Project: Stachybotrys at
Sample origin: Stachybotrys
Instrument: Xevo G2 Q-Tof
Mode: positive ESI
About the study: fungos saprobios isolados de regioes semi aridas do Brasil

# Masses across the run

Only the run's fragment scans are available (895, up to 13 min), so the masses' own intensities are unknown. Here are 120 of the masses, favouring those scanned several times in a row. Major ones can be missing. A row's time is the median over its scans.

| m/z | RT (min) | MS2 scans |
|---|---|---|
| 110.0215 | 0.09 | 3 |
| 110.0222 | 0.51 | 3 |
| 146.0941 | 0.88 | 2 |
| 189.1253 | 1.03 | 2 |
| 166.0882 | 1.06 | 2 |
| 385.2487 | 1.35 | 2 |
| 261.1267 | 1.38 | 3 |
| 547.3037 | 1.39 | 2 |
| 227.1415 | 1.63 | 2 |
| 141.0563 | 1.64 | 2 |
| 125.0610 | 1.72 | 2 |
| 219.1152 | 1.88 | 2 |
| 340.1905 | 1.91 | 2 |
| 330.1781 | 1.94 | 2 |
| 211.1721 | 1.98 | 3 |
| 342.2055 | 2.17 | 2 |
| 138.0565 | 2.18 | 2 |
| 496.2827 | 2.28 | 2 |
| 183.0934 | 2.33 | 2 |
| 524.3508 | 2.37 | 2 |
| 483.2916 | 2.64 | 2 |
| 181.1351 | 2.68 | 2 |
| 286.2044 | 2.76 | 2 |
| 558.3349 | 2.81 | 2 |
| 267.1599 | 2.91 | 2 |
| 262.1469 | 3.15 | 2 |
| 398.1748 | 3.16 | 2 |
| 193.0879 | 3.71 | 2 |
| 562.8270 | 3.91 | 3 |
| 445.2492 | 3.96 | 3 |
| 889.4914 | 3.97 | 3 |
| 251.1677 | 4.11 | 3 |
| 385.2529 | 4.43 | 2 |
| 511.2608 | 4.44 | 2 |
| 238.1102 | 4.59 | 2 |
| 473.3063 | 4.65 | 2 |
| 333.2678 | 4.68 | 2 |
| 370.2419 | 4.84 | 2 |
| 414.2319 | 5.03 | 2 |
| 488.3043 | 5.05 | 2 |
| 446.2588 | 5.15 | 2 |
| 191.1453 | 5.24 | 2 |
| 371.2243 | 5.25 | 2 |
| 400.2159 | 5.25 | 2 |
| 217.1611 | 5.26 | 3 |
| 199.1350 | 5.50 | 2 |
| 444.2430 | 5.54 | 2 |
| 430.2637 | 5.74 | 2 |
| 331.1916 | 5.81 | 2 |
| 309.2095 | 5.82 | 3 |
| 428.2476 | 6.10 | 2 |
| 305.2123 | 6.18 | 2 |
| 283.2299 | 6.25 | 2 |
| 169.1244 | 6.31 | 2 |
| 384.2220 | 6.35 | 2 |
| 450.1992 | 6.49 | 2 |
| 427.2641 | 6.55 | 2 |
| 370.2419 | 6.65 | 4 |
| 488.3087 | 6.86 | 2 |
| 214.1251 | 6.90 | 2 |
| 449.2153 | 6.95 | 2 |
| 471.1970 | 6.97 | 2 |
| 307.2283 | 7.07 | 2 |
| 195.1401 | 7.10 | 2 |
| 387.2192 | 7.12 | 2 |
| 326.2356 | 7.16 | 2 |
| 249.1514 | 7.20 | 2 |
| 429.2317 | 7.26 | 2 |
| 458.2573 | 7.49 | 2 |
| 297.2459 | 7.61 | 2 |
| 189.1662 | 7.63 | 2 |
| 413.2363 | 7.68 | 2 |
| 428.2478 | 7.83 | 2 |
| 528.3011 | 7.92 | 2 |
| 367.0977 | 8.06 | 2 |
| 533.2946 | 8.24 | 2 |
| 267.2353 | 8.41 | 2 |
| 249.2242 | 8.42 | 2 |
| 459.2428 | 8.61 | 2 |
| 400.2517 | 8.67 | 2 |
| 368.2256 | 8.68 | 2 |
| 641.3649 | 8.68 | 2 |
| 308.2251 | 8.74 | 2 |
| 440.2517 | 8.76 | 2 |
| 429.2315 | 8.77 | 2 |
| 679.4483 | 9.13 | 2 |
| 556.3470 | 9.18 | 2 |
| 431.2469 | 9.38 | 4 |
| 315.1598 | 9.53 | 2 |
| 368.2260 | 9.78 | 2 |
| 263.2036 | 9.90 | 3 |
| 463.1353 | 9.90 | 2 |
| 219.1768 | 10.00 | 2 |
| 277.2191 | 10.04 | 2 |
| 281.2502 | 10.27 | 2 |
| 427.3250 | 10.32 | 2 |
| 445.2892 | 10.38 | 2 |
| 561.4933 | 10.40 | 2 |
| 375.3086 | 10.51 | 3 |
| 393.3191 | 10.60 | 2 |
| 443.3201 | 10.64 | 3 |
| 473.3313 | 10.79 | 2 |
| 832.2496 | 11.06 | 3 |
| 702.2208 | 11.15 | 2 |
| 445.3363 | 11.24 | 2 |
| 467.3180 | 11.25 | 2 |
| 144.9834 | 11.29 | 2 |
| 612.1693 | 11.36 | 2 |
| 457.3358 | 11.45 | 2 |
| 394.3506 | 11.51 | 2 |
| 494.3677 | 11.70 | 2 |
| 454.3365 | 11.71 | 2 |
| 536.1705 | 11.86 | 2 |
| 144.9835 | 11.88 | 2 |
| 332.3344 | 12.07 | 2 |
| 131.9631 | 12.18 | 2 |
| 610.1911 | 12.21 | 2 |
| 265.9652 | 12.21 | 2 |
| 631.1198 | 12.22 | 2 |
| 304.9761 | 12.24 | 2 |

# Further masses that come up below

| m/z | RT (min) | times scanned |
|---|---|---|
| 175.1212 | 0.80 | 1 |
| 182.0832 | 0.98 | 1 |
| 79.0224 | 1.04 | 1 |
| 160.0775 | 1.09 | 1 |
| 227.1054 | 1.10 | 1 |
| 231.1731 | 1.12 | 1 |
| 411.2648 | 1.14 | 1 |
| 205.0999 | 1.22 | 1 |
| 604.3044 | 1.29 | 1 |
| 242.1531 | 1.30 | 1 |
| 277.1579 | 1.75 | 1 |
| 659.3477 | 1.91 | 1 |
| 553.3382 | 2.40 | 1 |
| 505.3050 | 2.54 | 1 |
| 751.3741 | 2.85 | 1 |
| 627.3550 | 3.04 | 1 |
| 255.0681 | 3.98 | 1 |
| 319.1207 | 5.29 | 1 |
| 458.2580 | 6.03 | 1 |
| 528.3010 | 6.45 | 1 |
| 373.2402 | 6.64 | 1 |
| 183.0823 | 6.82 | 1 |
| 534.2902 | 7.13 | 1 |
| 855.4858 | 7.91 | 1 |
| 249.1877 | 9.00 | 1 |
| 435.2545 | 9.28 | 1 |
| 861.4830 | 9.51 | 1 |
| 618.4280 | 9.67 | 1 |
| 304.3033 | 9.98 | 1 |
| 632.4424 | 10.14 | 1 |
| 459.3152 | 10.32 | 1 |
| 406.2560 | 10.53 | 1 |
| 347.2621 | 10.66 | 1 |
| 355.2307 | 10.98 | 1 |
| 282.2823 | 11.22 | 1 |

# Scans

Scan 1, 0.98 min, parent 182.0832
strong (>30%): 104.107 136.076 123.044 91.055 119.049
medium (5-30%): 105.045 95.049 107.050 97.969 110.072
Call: [M+H]+ of C9H11NO3, probably Tyrosine, NC(Cc1ccc(O)cc1)C(=O)O. Estimated probability 0.86.
Peaks:
  136.076: C8H10NO+ tyrosine immonium
  123.044: C7H7O2+ (loss of C2H5NO)
  119.049: C8H7O+ (loss of CH5NO2)
  107.050: C7H7O+ hydroxybenzyl
  95.049: C6H7O+ (piece *c1ccc(O)cc1)
  91.055: C7H7+ benzyl/tropylium
Ranked candidates for C9H11NO3 [M+H]+:
  0.86 Tyrosine, NC(Cc1ccc(O)cc1)C(=O)O
  0.14 none of these

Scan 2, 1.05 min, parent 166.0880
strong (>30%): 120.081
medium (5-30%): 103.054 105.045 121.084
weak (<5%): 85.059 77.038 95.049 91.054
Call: Formula C9H11NO2, ion [M+H]+. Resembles Phenylalanine (NC(Cc1ccccc1)C(=O)O) but not peak for peak; possibly an isomer. (Carboxylic acids and derivatives).
Peaks:
  120.081: C8H10N+ (loss of CH2O2)
  103.054: C8H7+ (loss of CH5NO2)
  91.054: C7H7+ (loss of C2H5NO2)
  77.038: C6H5+ (loss of C3H7NO2)

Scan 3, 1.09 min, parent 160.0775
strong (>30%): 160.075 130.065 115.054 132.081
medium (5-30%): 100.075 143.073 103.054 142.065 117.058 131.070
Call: Tentatively quinolin-4-ylmethanol, OCc1ccnc2ccccc12 (C10H9NO, [M+H]+). Estimated probability 0.58.
Peaks:
  160.075: precursor
  143.073: C10H9N+•
  142.065: C10H8N+ (loss of H2O)
  132.081: C9H10N+ (loss of CO)
  130.065: C9H8N+ (loss of CH2O)
  115.054: C9H7+ (loss of CH3NO)
  103.054: C8H7+ (loss of C2H3NO)
Ranked candidates for C10H9NO [M+H]+:
  0.58 quinolin-4-ylmethanol, OCc1ccnc2ccccc12
  0.42 none of these

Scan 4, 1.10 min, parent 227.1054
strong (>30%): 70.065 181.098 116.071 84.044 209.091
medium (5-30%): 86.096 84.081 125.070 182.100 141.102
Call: [M+H]+ of C10H14N2O4; a weak lead is PyroGlu-Pro, O=C1CCC(C(=O)N2CCCC2C(=O)O)N1 or something close to it. Estimated probability 0.55. Class: Carboxylic acids and derivatives.
Peaks:
  209.091: C10H13N2O3+ (loss of H2O)
  181.098: C9H13N2O2+ (loss of CH2O2)
  141.102: C7H13N2O+ (loss of C3H2O3)
  125.070: C6H9N2O+
  116.071: C5H10NO2+
  86.096: C5H12N+
  84.081: C5H10N+
  84.044: C4H6NO+
  70.065: C4H8N+

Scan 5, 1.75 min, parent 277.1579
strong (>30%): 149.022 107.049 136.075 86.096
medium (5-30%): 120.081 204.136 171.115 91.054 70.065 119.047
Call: [M+H]+ of C15H20N2O3; a weak lead is Cyclo(Tyr-Leu), CC(C)CC1NC(=O)C(Cc2ccc(O)cc2)NC1=O or something close to it. Estimated probability 0.54. Class: Carboxylic acids and derivatives.
Peaks:
  149.022: C8H5O3+
  136.075: C8H10NO+
  120.081: C8H10N+
  107.049: C7H7O+
  91.054: C7H7+
  86.096: C5H12N+
  70.065: C4H8N+
Ranked candidates for C15H20N2O3 [M+H]+:
  0.32 Cyclo(Tyr-Leu), CC(C)CC1NC(=O)C(Cc2ccc(O)cc2)NC1=O
  0.28 CCC(C)C1NC(=O)C(Cc2ccc(O)cc2)NC1=O
  0.40 none of these

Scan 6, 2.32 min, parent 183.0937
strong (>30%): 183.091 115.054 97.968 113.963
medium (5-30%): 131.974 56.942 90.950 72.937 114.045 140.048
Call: [M+H]+ of C12H10N2; a weak lead is Harman, Cc1nccc2c1[nH]c1ccccc12 or something close to it.

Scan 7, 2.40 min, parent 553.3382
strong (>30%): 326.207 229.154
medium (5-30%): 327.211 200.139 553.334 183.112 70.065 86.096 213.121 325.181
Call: [M+H]+ of C26H44N6O7; a weak lead is CCC(C)C(NC(=O)C(N)CC(N)=O)C(=O)N1CCCC1C(=O)N1CCCC1C(=O)NC(CC(C)C)C(=O)O or something close to it. Estimated probability 0.53. Class: Polypeptides.
Peaks:
  553.334: precursor
  326.207: C16H28N3O4+
  325.181: C10H25N6O6+
  229.154: C11H21N2O3+
  200.139: C9H18N3O2+
  183.112: C9H15N2O2+
  86.096: C5H12N+
  70.065: C4H8N+

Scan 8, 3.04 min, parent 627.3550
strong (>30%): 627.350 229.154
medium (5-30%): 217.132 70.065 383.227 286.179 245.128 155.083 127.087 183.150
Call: Likely Isoleucine, L-prolyl-phenylalanyl-prolylglycyl-prolyl-, CCC(C)C(NC(=O)C1CCCN1C(=O)CNC(=O)C1CCCN1C(=O)C(Cc1ccccc1)NC(=O)C1CCCN1)C(=O)O or a close isomer (C32H46N6O7, [M+H]+). Estimated probability 0.71. Class: Polypeptides.
Peaks:
  627.350: precursor
  383.227: C18H31N4O5+
  286.179: C18H24NO2+
  245.128: C14H17N2O2+
  229.154: C11H21N2O3+
  217.132: C13H17N2O+
  183.150: C10H19N2O+
  127.087: C6H11N2O+
  70.065: C4H8N+

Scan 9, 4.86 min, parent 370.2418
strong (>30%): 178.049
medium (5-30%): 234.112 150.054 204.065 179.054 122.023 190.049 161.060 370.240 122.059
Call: [M+H]+ of C23H31NO3; a weak lead is Chartarutine B, CC(C)=CCCC(C)=CCCC(C)=CCc1c(O)cc2c(c1O)CNC2=O or something close to it. Estimated probability 0.51. Class: Prenol lipids.
Peaks:
  370.240: precursor
  234.112: C13H16NO3+
  204.065: C11H10NO3+
  190.049: C10H8NO3+
  178.049: C9H8NO3+
  161.060: C10H9O2+
  150.054: C8H8NO2+
  122.059: C7H8NO+
  122.023: C6H4NO2+
Ranked candidates for C23H31NO3 [M+H]+:
  0.24 Chartarutine B, CC(C)=CCCC(C)=CCCC(C)=CCc1c(O)cc2c(c1O)CNC2=O
  0.76 none of these

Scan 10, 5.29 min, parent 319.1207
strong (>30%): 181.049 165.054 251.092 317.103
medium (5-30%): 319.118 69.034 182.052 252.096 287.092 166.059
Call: [M+H]+ of C17H18O6. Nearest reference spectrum Dechlorogriseofulvin, COC1=CC(=O)CC(C)C12Oc1cc(OC)cc(OC)c1C2=O; the fit is partial, so an isomer is as likely.
Peaks:
  319.118: precursor
  287.092: C16H15O5+ (loss of CH4O)
  251.092: C13H15O5+ (loss of C4H4O)
  181.049: C9H9O4+
  165.054: C9H9O3+

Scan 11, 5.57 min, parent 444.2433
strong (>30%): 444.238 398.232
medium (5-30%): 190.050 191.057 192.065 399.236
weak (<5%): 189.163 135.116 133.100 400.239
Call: [M+H]+ of C25H33NO6; a weak lead is Stachybotrin H, CC1CCC2C(C)(C)C(O)CCC2(C)C12Cc1c(O)cc3c(c1O2)CN(CC(=O)O)C3=O or something close to it. Estimated probability 0.52. Class: Isoindoles and derivatives.
Peaks:
  444.238: precursor
  398.232: C24H32NO4+ (loss of CH2O2)
  192.065: C10H10NO3+
  191.057: C10H9NO3+•
  190.050: C10H8NO3+
  189.163: C14H21+
  135.116: C10H15+
  133.100: C10H13+
Ranked candidates for C25H33NO6 [M+H]+:
  0.37 Stachybotrin H, CC1CCC2C(C)(C)C(O)CCC2(C)C12Cc1c(O)cc3c(c1O2)CN(CC(=O)O)C3=O
  0.11 CC1CCC2C(C)(C)C(O)CCC23Oc2c(c(O)cc4c2CN(CC(=O)O)C4=O)CC13C
  0.52 none of these

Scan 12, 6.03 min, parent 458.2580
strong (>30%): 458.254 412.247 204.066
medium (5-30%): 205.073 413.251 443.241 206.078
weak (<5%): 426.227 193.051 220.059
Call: [M+H]+ of C26H35NO6; a weak lead is CC(C(=O)O)N1Cc2c(cc(O)c3c2OC2(C3)C(C)CCC3C(C)(C)C(O)CCC32C)C1=O or something close to it. Estimated probability 0.52.
Peaks:
  458.254: precursor
  426.227: C25H32NO5+ (loss of CH4O)
  412.247: C25H34NO4+ (loss of CH2O2)
  220.059: C11H10NO4+
  205.073: C11H11NO3+•
  204.066: C11H10NO3+
Ranked candidates for C26H35NO6 [M+H]+:
  0.40 CC(C(=O)O)N1Cc2c(cc(O)c3c2OC2(C3)C(C)CCC3C(C)(C)C(O)CCC32C)C1=O
  0.60 none of these

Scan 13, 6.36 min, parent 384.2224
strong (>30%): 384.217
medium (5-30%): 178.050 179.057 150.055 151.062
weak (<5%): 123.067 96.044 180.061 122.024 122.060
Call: [M+H]+ of C23H29NO4; a weak lead is Chartarlactam E, CC1CCC2C(C)(C)C(=O)CCC2(C)C12Cc1c(O)cc3c(c1O2)CNC3=O or something close to it. Estimated probability 0.51. Class: Isoindoles and derivatives.
Peaks:
  384.217: precursor
  179.057: C9H9NO3+•
  178.050: C9H8NO3+
  151.062: C8H9NO2+•
  150.055: C8H8NO2+
  123.067: C7H9NO+•
  122.060: C7H8NO+
  122.024: C6H4NO2+
  96.044: C5H6NO+
Ranked candidates for C23H29NO4 [M+H]+:
  0.14 Chartarlactam E, CC1CCC2C(C)(C)C(=O)CCC2(C)C12Cc1c(O)cc3c(c1O2)CNC3=O
  0.08 CC1CCC2C(C)(C)C(=O)CCC23Oc2c(cc(O)c4c2CNC4=O)CC13C
  0.06 CC1CCC2C(C)(C)C3OC3CC23Oc2c(c(O)cc4c2CNC4=O)CC13C
  0.72 none of these

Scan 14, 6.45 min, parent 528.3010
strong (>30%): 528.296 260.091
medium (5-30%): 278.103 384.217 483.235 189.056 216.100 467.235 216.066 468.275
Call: [M+H]+ of C30H41NO7; a weak lead is CC(=O)OC1CCC23Oc4c(c(O)cc5c4CN(CCCCC(=O)O)C5=O)CC2(C)C(C)CCC3C1(C)C or something close to it. Estimated probability 0.51.
Peaks:
  528.296: precursor
  483.235: C28H35O7+ (loss of C2H7N)
  468.275: C28H38NO5+ (loss of C2H4O2)
  384.217: C23H30NO4+
  278.103: C14H16NO5+
  260.091: C14H14NO4+
  216.100: C13H14NO2+
  216.066: C12H10NO3+
Ranked candidates for C30H41NO7 [M+H]+:
  0.19 CC(=O)OC1CCC23Oc4c(c(O)cc5c4CN(CCCCC(=O)O)C5=O)CC2(C)C(C)CCC3C1(C)C
  0.16 SQ-02-S-V1, CC(=O)OC1CCC23Oc4c(c(O)cc5c4CN(C(C(=O)O)C(C)C)C5=O)CC2(C)C(C)CCC3C1(C)C
  0.65 none of these

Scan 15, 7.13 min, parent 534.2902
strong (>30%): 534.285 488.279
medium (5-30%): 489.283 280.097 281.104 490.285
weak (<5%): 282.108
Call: [M+H]+ of C32H39NO6; a weak lead is CC1CCC2C(C)(C)C(O)CCC2(C)C12Cc1c(O)cc3c(c1O2)CN(C(Cc1ccccc1)C(=O)O)C3=O or something close to it. Estimated probability 0.52. Class: Carboxylic acids and derivatives.
Peaks:
  534.285: precursor
  488.279: C31H38NO4+ (loss of CH2O2)
  281.104: C17H15NO3+•
  280.097: C17H14NO3+
Ranked candidates for C32H39NO6 [M+H]+:
  0.40 CC1CCC2C(C)(C)C(O)CCC2(C)C12Cc1c(O)cc3c(c1O2)CN(C(Cc1ccccc1)C(=O)O)C3=O
  0.17 CC1CCC2C(C)(C)C(O)CCC23Oc2c(c(OCc4ccccc4)cc4c2CN(CC(=O)O)C4=O)CC13C
  0.43 none of these

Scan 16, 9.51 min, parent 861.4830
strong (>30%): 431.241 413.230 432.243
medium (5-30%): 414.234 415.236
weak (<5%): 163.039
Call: [2M+H]+ of C25H34O6; a weak lead is Stachybotrysin B, CC(=O)OC1CCC2(C)C(CCC(C)C23Cc2c(O)cc(CO)c(C=O)c2O3)C1(C)C or something close to it. Another ion of the same compound would help confirm this. Estimated probability 0.53.
Peaks:
  431.241: C25H35O6+
  413.230: C25H33O5+
  163.039: C9H7O3+

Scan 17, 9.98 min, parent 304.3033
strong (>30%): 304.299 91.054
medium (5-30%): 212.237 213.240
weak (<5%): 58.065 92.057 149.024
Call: Benzododecinium, CCCCCCCCCCCC[N+](C)(C)Cc1ccccc1 or a close isomer (C21H38N, [M]+). Estimated probability 0.94. Class: Benzene and substituted derivatives.
Peaks:
  304.299: precursor
  212.237: C14H30N+ (loss of C7H8)
  91.054: C7H7+
  58.065: C3H8N+

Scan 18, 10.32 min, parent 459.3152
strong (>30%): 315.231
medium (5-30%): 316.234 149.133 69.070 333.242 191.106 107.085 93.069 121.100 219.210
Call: [M+H]+ of C28H42O5; a weak lead is Chaxine B, CC(C)C(C)C=CC(C)C1CCC2C(=CC(=O)OC3(C)CCC(O)CC3=O)C(=O)CCC21C or something close to it. Estimated probability 0.50.
Peaks:
  333.242: C21H33O3+
  315.231: C21H31O2+
  219.210: C16H27+
  191.106: C12H15O2+
  149.133: C11H17+
  121.100: C9H13+
  107.085: C8H11+
  93.069: C7H9+
  69.070: C5H9+
Ranked candidates for C28H42O5 [M+H]+:
  0.41 Chaxine B, CC(C)C(C)C=CC(C)C1CCC2C(=CC(=O)OC3(C)CCC(O)CC3=O)C(=O)CCC21C
  0.16 CC(C)C(C)C=CC(C)C1CCC2C(=CC(=O)OC3CCC(C)(O)C(=O)C3)C(=O)CCC21C
  0.43 none of these

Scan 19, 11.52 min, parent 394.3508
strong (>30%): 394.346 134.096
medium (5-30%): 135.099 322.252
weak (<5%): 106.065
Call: Tentatively DODPA, CC(C)(C)CC(C)(C)c1ccc(Nc2ccc(C(C)(C)CC(C)(C)C)cc2)cc1 (C28H43N, [M+H]+). Estimated probability 0.70.
Peaks:
  394.346: precursor
  322.252: C23H32N+ (loss of C5H12)
  134.096: C9H12N+
  106.065: C7H8N+
Ranked candidates for C28H43N [M+H]+:
  0.70 DODPA, CC(C)(C)CC(C)(C)c1ccc(Nc2ccc(C(C)(C)CC(C)(C)C)cc2)cc1
  0.12 CCCCCC(C)(C)c1ccc(Nc2ccc(C(C)(C)CCCCC)cc2)cc1
  0.04 CCC(C)(C)C(C)(C)c1ccc(Nc2ccc(C(C)(C)C(C)(C)CC)cc2)cc1
  0.14 none of these

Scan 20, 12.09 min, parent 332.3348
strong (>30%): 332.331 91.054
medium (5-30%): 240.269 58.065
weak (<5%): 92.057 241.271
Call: Benzyl-dimethyl-tetradecylammonium, CCCCCCCCCCCCCC[N+](C)(C)Cc1ccccc1 or a close isomer (C23H42N, [M]+). Estimated probability 0.97. Class: Benzene and substituted derivatives.
Peaks:
  332.331: precursor
  240.269: C16H34N+ (loss of C7H8)
  91.054: C7H7+
  58.065: C3H8N+

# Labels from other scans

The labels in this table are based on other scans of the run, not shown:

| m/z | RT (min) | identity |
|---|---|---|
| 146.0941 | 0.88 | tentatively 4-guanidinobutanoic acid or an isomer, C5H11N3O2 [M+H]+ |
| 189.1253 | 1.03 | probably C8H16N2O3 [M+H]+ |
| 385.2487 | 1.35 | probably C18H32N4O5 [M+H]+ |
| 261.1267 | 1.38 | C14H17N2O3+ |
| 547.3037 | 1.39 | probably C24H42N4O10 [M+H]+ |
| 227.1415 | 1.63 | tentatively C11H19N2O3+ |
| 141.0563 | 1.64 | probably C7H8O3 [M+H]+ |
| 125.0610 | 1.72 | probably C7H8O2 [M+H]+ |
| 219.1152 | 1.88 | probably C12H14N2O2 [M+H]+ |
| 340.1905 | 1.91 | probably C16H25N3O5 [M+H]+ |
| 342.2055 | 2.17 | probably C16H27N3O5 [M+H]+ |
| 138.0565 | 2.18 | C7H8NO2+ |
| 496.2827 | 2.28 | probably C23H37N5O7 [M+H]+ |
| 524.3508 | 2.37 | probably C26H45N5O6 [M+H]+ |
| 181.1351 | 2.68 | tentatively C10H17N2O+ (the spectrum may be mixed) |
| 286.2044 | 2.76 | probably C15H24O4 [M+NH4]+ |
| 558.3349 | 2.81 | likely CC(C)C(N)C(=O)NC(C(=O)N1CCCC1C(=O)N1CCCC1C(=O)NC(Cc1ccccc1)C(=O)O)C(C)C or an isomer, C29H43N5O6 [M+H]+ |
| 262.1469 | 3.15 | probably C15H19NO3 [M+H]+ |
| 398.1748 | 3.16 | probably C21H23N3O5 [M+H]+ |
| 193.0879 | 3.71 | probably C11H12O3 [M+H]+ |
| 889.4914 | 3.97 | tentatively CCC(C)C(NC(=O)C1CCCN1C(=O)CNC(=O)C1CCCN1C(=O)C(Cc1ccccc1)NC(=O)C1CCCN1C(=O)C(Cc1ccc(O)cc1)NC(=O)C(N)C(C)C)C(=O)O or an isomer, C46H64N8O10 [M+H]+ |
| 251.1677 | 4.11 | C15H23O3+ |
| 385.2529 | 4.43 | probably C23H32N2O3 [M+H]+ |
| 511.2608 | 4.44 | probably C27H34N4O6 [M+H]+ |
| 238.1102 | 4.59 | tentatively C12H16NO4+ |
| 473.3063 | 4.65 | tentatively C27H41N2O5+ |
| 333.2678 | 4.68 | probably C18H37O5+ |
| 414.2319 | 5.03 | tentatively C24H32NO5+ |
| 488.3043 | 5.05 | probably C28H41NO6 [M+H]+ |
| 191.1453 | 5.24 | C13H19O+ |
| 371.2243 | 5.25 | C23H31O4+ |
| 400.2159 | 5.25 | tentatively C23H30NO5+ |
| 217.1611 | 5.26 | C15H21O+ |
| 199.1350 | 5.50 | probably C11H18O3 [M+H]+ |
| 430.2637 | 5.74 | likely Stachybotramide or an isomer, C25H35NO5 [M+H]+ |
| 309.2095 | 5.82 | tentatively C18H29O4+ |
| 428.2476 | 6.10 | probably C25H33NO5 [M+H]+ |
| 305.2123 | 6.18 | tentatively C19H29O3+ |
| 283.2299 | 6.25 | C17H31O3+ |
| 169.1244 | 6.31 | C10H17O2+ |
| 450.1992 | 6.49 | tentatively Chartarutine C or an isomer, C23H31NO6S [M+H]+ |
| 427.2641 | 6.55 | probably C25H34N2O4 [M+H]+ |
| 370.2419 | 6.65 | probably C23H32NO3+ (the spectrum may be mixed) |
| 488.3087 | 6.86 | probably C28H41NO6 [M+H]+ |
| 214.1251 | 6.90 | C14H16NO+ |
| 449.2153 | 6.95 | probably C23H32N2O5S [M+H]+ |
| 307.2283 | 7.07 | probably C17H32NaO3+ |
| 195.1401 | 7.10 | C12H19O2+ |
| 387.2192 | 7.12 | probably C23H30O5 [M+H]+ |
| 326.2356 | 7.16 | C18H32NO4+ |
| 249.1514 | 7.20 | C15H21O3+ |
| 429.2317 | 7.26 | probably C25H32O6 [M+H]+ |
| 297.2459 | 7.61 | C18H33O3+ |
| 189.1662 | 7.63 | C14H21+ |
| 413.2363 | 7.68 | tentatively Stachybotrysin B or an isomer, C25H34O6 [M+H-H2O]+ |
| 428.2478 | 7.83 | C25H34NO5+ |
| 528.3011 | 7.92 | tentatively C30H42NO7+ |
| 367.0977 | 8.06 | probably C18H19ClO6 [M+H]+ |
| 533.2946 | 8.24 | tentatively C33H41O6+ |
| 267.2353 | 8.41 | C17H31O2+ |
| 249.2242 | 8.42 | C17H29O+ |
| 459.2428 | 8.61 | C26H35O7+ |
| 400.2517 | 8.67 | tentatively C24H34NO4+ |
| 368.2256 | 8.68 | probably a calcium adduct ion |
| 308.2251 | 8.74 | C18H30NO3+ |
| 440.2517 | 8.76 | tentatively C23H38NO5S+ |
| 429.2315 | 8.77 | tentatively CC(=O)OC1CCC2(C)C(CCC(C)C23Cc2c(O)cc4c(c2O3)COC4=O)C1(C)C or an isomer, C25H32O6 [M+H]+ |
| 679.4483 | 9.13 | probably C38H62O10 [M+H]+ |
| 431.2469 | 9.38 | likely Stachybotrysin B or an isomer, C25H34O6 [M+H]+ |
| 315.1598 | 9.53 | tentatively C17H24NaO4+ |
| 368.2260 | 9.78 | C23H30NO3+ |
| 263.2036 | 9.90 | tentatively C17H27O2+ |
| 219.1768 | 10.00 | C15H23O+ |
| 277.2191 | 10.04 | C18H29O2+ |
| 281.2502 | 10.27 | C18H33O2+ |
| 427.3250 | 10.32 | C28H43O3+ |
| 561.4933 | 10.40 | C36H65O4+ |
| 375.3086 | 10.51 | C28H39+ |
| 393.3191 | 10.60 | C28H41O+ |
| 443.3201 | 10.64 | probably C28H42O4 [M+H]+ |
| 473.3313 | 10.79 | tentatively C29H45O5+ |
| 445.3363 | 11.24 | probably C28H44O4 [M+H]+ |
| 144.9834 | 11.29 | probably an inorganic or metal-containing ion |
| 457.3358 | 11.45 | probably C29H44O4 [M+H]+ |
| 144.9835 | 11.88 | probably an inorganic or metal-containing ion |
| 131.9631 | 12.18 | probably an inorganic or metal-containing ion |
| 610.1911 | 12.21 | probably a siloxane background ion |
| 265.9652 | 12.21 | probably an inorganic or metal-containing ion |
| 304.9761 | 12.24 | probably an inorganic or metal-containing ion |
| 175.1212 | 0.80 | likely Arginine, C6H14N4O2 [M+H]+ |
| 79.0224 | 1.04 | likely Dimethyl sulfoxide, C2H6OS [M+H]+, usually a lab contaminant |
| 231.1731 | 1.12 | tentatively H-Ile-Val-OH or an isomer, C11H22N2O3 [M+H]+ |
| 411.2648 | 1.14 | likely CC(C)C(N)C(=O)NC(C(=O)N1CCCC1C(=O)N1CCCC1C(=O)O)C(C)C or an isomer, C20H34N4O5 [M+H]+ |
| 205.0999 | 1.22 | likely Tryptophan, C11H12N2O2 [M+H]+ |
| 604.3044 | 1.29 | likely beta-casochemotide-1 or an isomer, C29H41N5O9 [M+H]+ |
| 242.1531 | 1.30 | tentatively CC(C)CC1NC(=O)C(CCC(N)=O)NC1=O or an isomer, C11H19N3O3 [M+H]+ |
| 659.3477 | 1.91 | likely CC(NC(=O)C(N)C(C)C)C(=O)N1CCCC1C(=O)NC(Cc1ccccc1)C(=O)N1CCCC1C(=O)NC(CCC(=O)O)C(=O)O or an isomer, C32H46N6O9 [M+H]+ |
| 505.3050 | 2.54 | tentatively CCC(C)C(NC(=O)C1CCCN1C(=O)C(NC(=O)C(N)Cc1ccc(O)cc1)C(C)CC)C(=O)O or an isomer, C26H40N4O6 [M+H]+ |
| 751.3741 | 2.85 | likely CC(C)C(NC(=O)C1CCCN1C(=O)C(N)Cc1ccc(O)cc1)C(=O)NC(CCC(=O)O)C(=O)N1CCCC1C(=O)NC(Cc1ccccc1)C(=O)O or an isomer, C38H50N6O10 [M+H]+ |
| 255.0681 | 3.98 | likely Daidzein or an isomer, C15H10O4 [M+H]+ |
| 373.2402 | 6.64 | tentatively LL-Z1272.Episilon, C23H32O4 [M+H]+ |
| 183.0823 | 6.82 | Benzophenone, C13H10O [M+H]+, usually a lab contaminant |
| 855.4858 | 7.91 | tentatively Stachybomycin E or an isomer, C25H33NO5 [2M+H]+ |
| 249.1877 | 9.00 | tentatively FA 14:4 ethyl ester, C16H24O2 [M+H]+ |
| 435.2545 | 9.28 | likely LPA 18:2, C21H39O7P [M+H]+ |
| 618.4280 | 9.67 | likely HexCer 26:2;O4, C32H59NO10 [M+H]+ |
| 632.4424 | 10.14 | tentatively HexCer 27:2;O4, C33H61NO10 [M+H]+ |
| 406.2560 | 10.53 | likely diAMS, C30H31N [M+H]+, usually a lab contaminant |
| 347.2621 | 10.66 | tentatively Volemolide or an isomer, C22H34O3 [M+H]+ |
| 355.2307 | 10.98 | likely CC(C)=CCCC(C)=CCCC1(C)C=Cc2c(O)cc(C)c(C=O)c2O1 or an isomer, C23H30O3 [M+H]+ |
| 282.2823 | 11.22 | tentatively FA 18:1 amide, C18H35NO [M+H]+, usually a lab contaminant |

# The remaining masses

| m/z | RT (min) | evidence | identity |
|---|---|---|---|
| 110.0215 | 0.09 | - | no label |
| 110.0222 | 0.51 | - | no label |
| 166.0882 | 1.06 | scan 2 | tentatively Phenylalanine or an isomer, C9H11NO2 [M+H]+ |
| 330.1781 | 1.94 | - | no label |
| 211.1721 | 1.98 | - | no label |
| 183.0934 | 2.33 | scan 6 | tentatively Harman or an isomer, C12H10N2 [M+H]+ |
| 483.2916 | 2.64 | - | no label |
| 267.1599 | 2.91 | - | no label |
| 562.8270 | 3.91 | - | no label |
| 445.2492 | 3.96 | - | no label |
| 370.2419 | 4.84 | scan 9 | tentatively Chartarutine B or an isomer, C23H31NO3 [M+H]+ |
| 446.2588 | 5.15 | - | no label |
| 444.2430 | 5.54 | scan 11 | tentatively Stachybotrin H or an isomer, C25H33NO6 [M+H]+ |
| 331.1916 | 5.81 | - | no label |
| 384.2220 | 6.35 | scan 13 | tentatively Chartarlactam E or an isomer, C23H29NO4 [M+H]+ |
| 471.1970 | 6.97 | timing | probably [M+Na]+ of the molecule that gives 449.2153 (C23H32N2O5S) |
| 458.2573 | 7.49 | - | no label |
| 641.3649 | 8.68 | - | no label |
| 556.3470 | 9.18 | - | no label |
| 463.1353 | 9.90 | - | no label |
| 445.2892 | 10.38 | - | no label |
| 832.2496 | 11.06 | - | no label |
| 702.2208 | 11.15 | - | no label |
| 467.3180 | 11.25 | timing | probably [M+Na]+ of the molecule that gives 445.3363 (C28H44O4) |
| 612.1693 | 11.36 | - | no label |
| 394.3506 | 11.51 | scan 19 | tentatively DODPA, C28H43N [M+H]+, usually a lab contaminant |
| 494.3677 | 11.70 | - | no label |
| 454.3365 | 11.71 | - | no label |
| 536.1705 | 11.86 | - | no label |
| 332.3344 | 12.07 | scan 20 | Benzyl-dimethyl-tetradecylammonium or an isomer, C23H42N [M]+, usually a lab contaminant |
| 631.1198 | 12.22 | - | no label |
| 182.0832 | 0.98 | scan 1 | likely Tyrosine, C9H11NO3 [M+H]+ |
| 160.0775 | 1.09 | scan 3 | tentatively quinolin-4-ylmethanol, C10H9NO [M+H]+ |
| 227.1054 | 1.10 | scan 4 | tentatively PyroGlu-Pro or an isomer, C10H14N2O4 [M+H]+ |
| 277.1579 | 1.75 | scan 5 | tentatively Cyclo(Tyr-Leu) or an isomer, C15H20N2O3 [M+H]+ |
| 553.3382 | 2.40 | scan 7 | tentatively CCC(C)C(NC(=O)C(N)CC(N)=O)C(=O)N1CCCC1C(=O)N1CCCC1C(=O)NC(CC(C)C)C(=O)O or an isomer, C26H44N6O7 [M+H]+ |
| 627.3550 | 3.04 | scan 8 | likely Isoleucine, L-prolyl-phenylalanyl-prolylglycyl-prolyl- or an isomer, C32H46N6O7 [M+H]+ |
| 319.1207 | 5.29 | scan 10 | tentatively Dechlorogriseofulvin or an isomer, C17H18O6 [M+H]+ |
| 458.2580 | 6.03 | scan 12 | tentatively CC(C(=O)O)N1Cc2c(cc(O)c3c2OC2(C3)C(C)CCC3C(C)(C)C(O)CCC32C)C1=O or an isomer, C26H35NO6 [M+H]+ |
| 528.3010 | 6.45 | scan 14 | tentatively CC(=O)OC1CCC23Oc4c(c(O)cc5c4CN(CCCCC(=O)O)C5=O)CC2(C)C(C)CCC3C1(C)C or an isomer, C30H41NO7 [M+H]+ |
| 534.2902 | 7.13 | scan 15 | tentatively CC1CCC2C(C)(C)C(O)CCC2(C)C12Cc1c(O)cc3c(c1O2)CN(C(Cc1ccccc1)C(=O)O)C3=O or an isomer, C32H39NO6 [M+H]+ |
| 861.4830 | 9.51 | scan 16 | tentatively Stachybotrysin B or an isomer, C25H34O6 [2M+H]+ |
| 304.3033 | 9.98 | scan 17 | Benzododecinium or an isomer, C21H38N [M]+, usually a lab contaminant |
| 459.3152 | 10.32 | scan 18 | tentatively Chaxine B or an isomer, C28H42O5 [M+H]+ |

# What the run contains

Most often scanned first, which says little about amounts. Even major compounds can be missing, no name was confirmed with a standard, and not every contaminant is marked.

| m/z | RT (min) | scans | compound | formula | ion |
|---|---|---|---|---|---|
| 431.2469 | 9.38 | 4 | likely Stachybotrysin B or an isomer | C25H34O6 | [M+H]+ |
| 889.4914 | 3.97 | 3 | tentatively CCC(C)C(NC(=O)C1CCCN1C(=O)CNC(=O)C1CCCN1C(=O)C(Cc1ccccc1)NC(=O)C1CCCN1C(=O)C(Cc1ccc(O)cc1)NC(=O)C(N)C(C)C)C(=O)O or an isomer | C46H64N8O10 | [M+H]+ |
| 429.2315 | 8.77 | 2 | tentatively CC(=O)OC1CCC2(C)C(CCC(C)C23Cc2c(O)cc4c(c2O3)COC4=O)C1(C)C or an isomer | C25H32O6 | [M+H]+ |
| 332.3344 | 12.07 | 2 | Benzyl-dimethyl-tetradecylammonium or an isomer, usually a lab contaminant | C23H42N | [M]+ |
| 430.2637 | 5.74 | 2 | likely Stachybotramide or an isomer | C25H35NO5 | [M+H]+ |
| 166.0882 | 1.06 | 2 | tentatively Phenylalanine or an isomer | C9H11NO2 | [M+H]+ |
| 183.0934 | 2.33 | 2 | tentatively Harman or an isomer | C12H10N2 | [M+H]+ |
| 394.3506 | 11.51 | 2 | tentatively DODPA, usually a lab contaminant | C28H43N | [M+H]+ |
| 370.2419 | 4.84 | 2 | tentatively Chartarutine B or an isomer | C23H31NO3 | [M+H]+ |
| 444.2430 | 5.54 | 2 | tentatively Stachybotrin H or an isomer | C25H33NO6 | [M+H]+ |
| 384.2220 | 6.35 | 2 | tentatively Chartarlactam E or an isomer | C23H29NO4 | [M+H]+ |
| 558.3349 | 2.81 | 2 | likely CC(C)C(N)C(=O)NC(C(=O)N1CCCC1C(=O)N1CCCC1C(=O)NC(Cc1ccccc1)C(=O)O)C(C)C or an isomer | C29H43N5O6 | [M+H]+ |
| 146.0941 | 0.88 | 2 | tentatively 4-guanidinobutanoic acid or an isomer | C5H11N3O2 | [M+H]+ |
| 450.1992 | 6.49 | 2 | tentatively Chartarutine C or an isomer | C23H31NO6S | [M+H]+ |
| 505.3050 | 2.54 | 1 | tentatively CCC(C)C(NC(=O)C1CCCN1C(=O)C(NC(=O)C(N)Cc1ccc(O)cc1)C(C)CC)C(=O)O or an isomer | C26H40N4O6 | [M+H]+ |
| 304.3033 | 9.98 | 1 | Benzododecinium or an isomer, usually a lab contaminant | C21H38N | [M]+ |
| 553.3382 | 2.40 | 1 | tentatively CCC(C)C(NC(=O)C(N)CC(N)=O)C(=O)N1CCCC1C(=O)N1CCCC1C(=O)NC(CC(C)C)C(=O)O or an isomer | C26H44N6O7 | [M+H]+ |
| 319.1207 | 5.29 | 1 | tentatively Dechlorogriseofulvin or an isomer | C17H18O6 | [M+H]+ |
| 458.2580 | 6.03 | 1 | tentatively CC(C(=O)O)N1Cc2c(cc(O)c3c2OC2(C3)C(C)CCC3C(C)(C)C(O)CCC32C)C1=O or an isomer | C26H35NO6 | [M+H]+ |
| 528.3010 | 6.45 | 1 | tentatively CC(=O)OC1CCC23Oc4c(c(O)cc5c4CN(CCCCC(=O)O)C5=O)CC2(C)C(C)CCC3C1(C)C or an isomer | C30H41NO7 | [M+H]+ |
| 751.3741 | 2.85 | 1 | likely CC(C)C(NC(=O)C1CCCN1C(=O)C(N)Cc1ccc(O)cc1)C(=O)NC(CCC(=O)O)C(=O)N1CCCC1C(=O)NC(Cc1ccccc1)C(=O)O or an isomer | C38H50N6O10 | [M+H]+ |
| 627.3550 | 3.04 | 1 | likely Isoleucine, L-prolyl-phenylalanyl-prolylglycyl-prolyl- or an isomer | C32H46N6O7 | [M+H]+ |
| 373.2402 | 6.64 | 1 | tentatively LL-Z1272.Episilon | C23H32O4 | [M+H]+ |
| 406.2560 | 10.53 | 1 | likely diAMS, usually a lab contaminant | C30H31N | [M+H]+ |
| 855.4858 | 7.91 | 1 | tentatively Stachybomycin E or an isomer | C25H33NO5 | [2M+H]+ |
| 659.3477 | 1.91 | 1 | likely CC(NC(=O)C(N)C(C)C)C(=O)N1CCCC1C(=O)NC(Cc1ccccc1)C(=O)N1CCCC1C(=O)NC(CCC(=O)O)C(=O)O or an isomer | C32H46N6O9 | [M+H]+ |
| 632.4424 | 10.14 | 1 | tentatively HexCer 27:2;O4 | C33H61NO10 | [M+H]+ |
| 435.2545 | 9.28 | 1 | likely LPA 18:2 | C21H39O7P | [M+H]+ |
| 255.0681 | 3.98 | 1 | likely Daidzein or an isomer | C15H10O4 | [M+H]+ |
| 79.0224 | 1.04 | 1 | likely Dimethyl sulfoxide, usually a lab contaminant | C2H6OS | [M+H]+ |
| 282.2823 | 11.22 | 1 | tentatively FA 18:1 amide, usually a lab contaminant | C18H35NO | [M+H]+ |
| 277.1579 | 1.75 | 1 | tentatively Cyclo(Tyr-Leu) or an isomer | C15H20N2O3 | [M+H]+ |
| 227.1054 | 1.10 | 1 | tentatively PyroGlu-Pro or an isomer | C10H14N2O4 | [M+H]+ |
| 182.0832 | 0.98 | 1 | likely Tyrosine | C9H11NO3 | [M+H]+ |
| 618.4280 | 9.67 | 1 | likely HexCer 26:2;O4 | C32H59NO10 | [M+H]+ |
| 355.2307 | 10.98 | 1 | likely CC(C)=CCCC(C)=CCCC1(C)C=Cc2c(O)cc(C)c(C=O)c2O1 or an isomer | C23H30O3 | [M+H]+ |
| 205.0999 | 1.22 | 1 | likely Tryptophan | C11H12N2O2 | [M+H]+ |
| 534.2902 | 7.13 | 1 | tentatively CC1CCC2C(C)(C)C(O)CCC2(C)C12Cc1c(O)cc3c(c1O2)CN(C(Cc1ccccc1)C(=O)O)C3=O or an isomer | C32H39NO6 | [M+H]+ |
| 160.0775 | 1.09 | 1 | tentatively quinolin-4-ylmethanol | C10H9NO | [M+H]+ |
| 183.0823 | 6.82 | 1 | Benzophenone, usually a lab contaminant | C13H10O | [M+H]+ |
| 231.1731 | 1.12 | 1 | tentatively H-Ile-Val-OH or an isomer | C11H22N2O3 | [M+H]+ |
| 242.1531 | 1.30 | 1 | tentatively CC(C)CC1NC(=O)C(CCC(N)=O)NC1=O or an isomer | C11H19N3O3 | [M+H]+ |
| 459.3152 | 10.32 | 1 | tentatively Chaxine B or an isomer | C28H42O5 | [M+H]+ |
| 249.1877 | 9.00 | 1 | tentatively FA 14:4 ethyl ester | C16H24O2 | [M+H]+ |
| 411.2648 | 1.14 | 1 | likely CC(C)C(N)C(=O)NC(C(=O)N1CCCC1C(=O)N1CCCC1C(=O)O)C(C)C or an isomer | C20H34N4O5 | [M+H]+ |
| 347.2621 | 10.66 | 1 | tentatively Volemolide or an isomer | C22H34O3 | [M+H]+ |
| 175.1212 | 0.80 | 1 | likely Arginine | C6H14N4O2 | [M+H]+ |
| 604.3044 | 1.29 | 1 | likely beta-casochemotide-1 or an isomer | C29H41N5O9 | [M+H]+ |
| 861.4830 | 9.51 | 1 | tentatively Stachybotrysin B or an isomer | C25H34O6 | [2M+H]+ |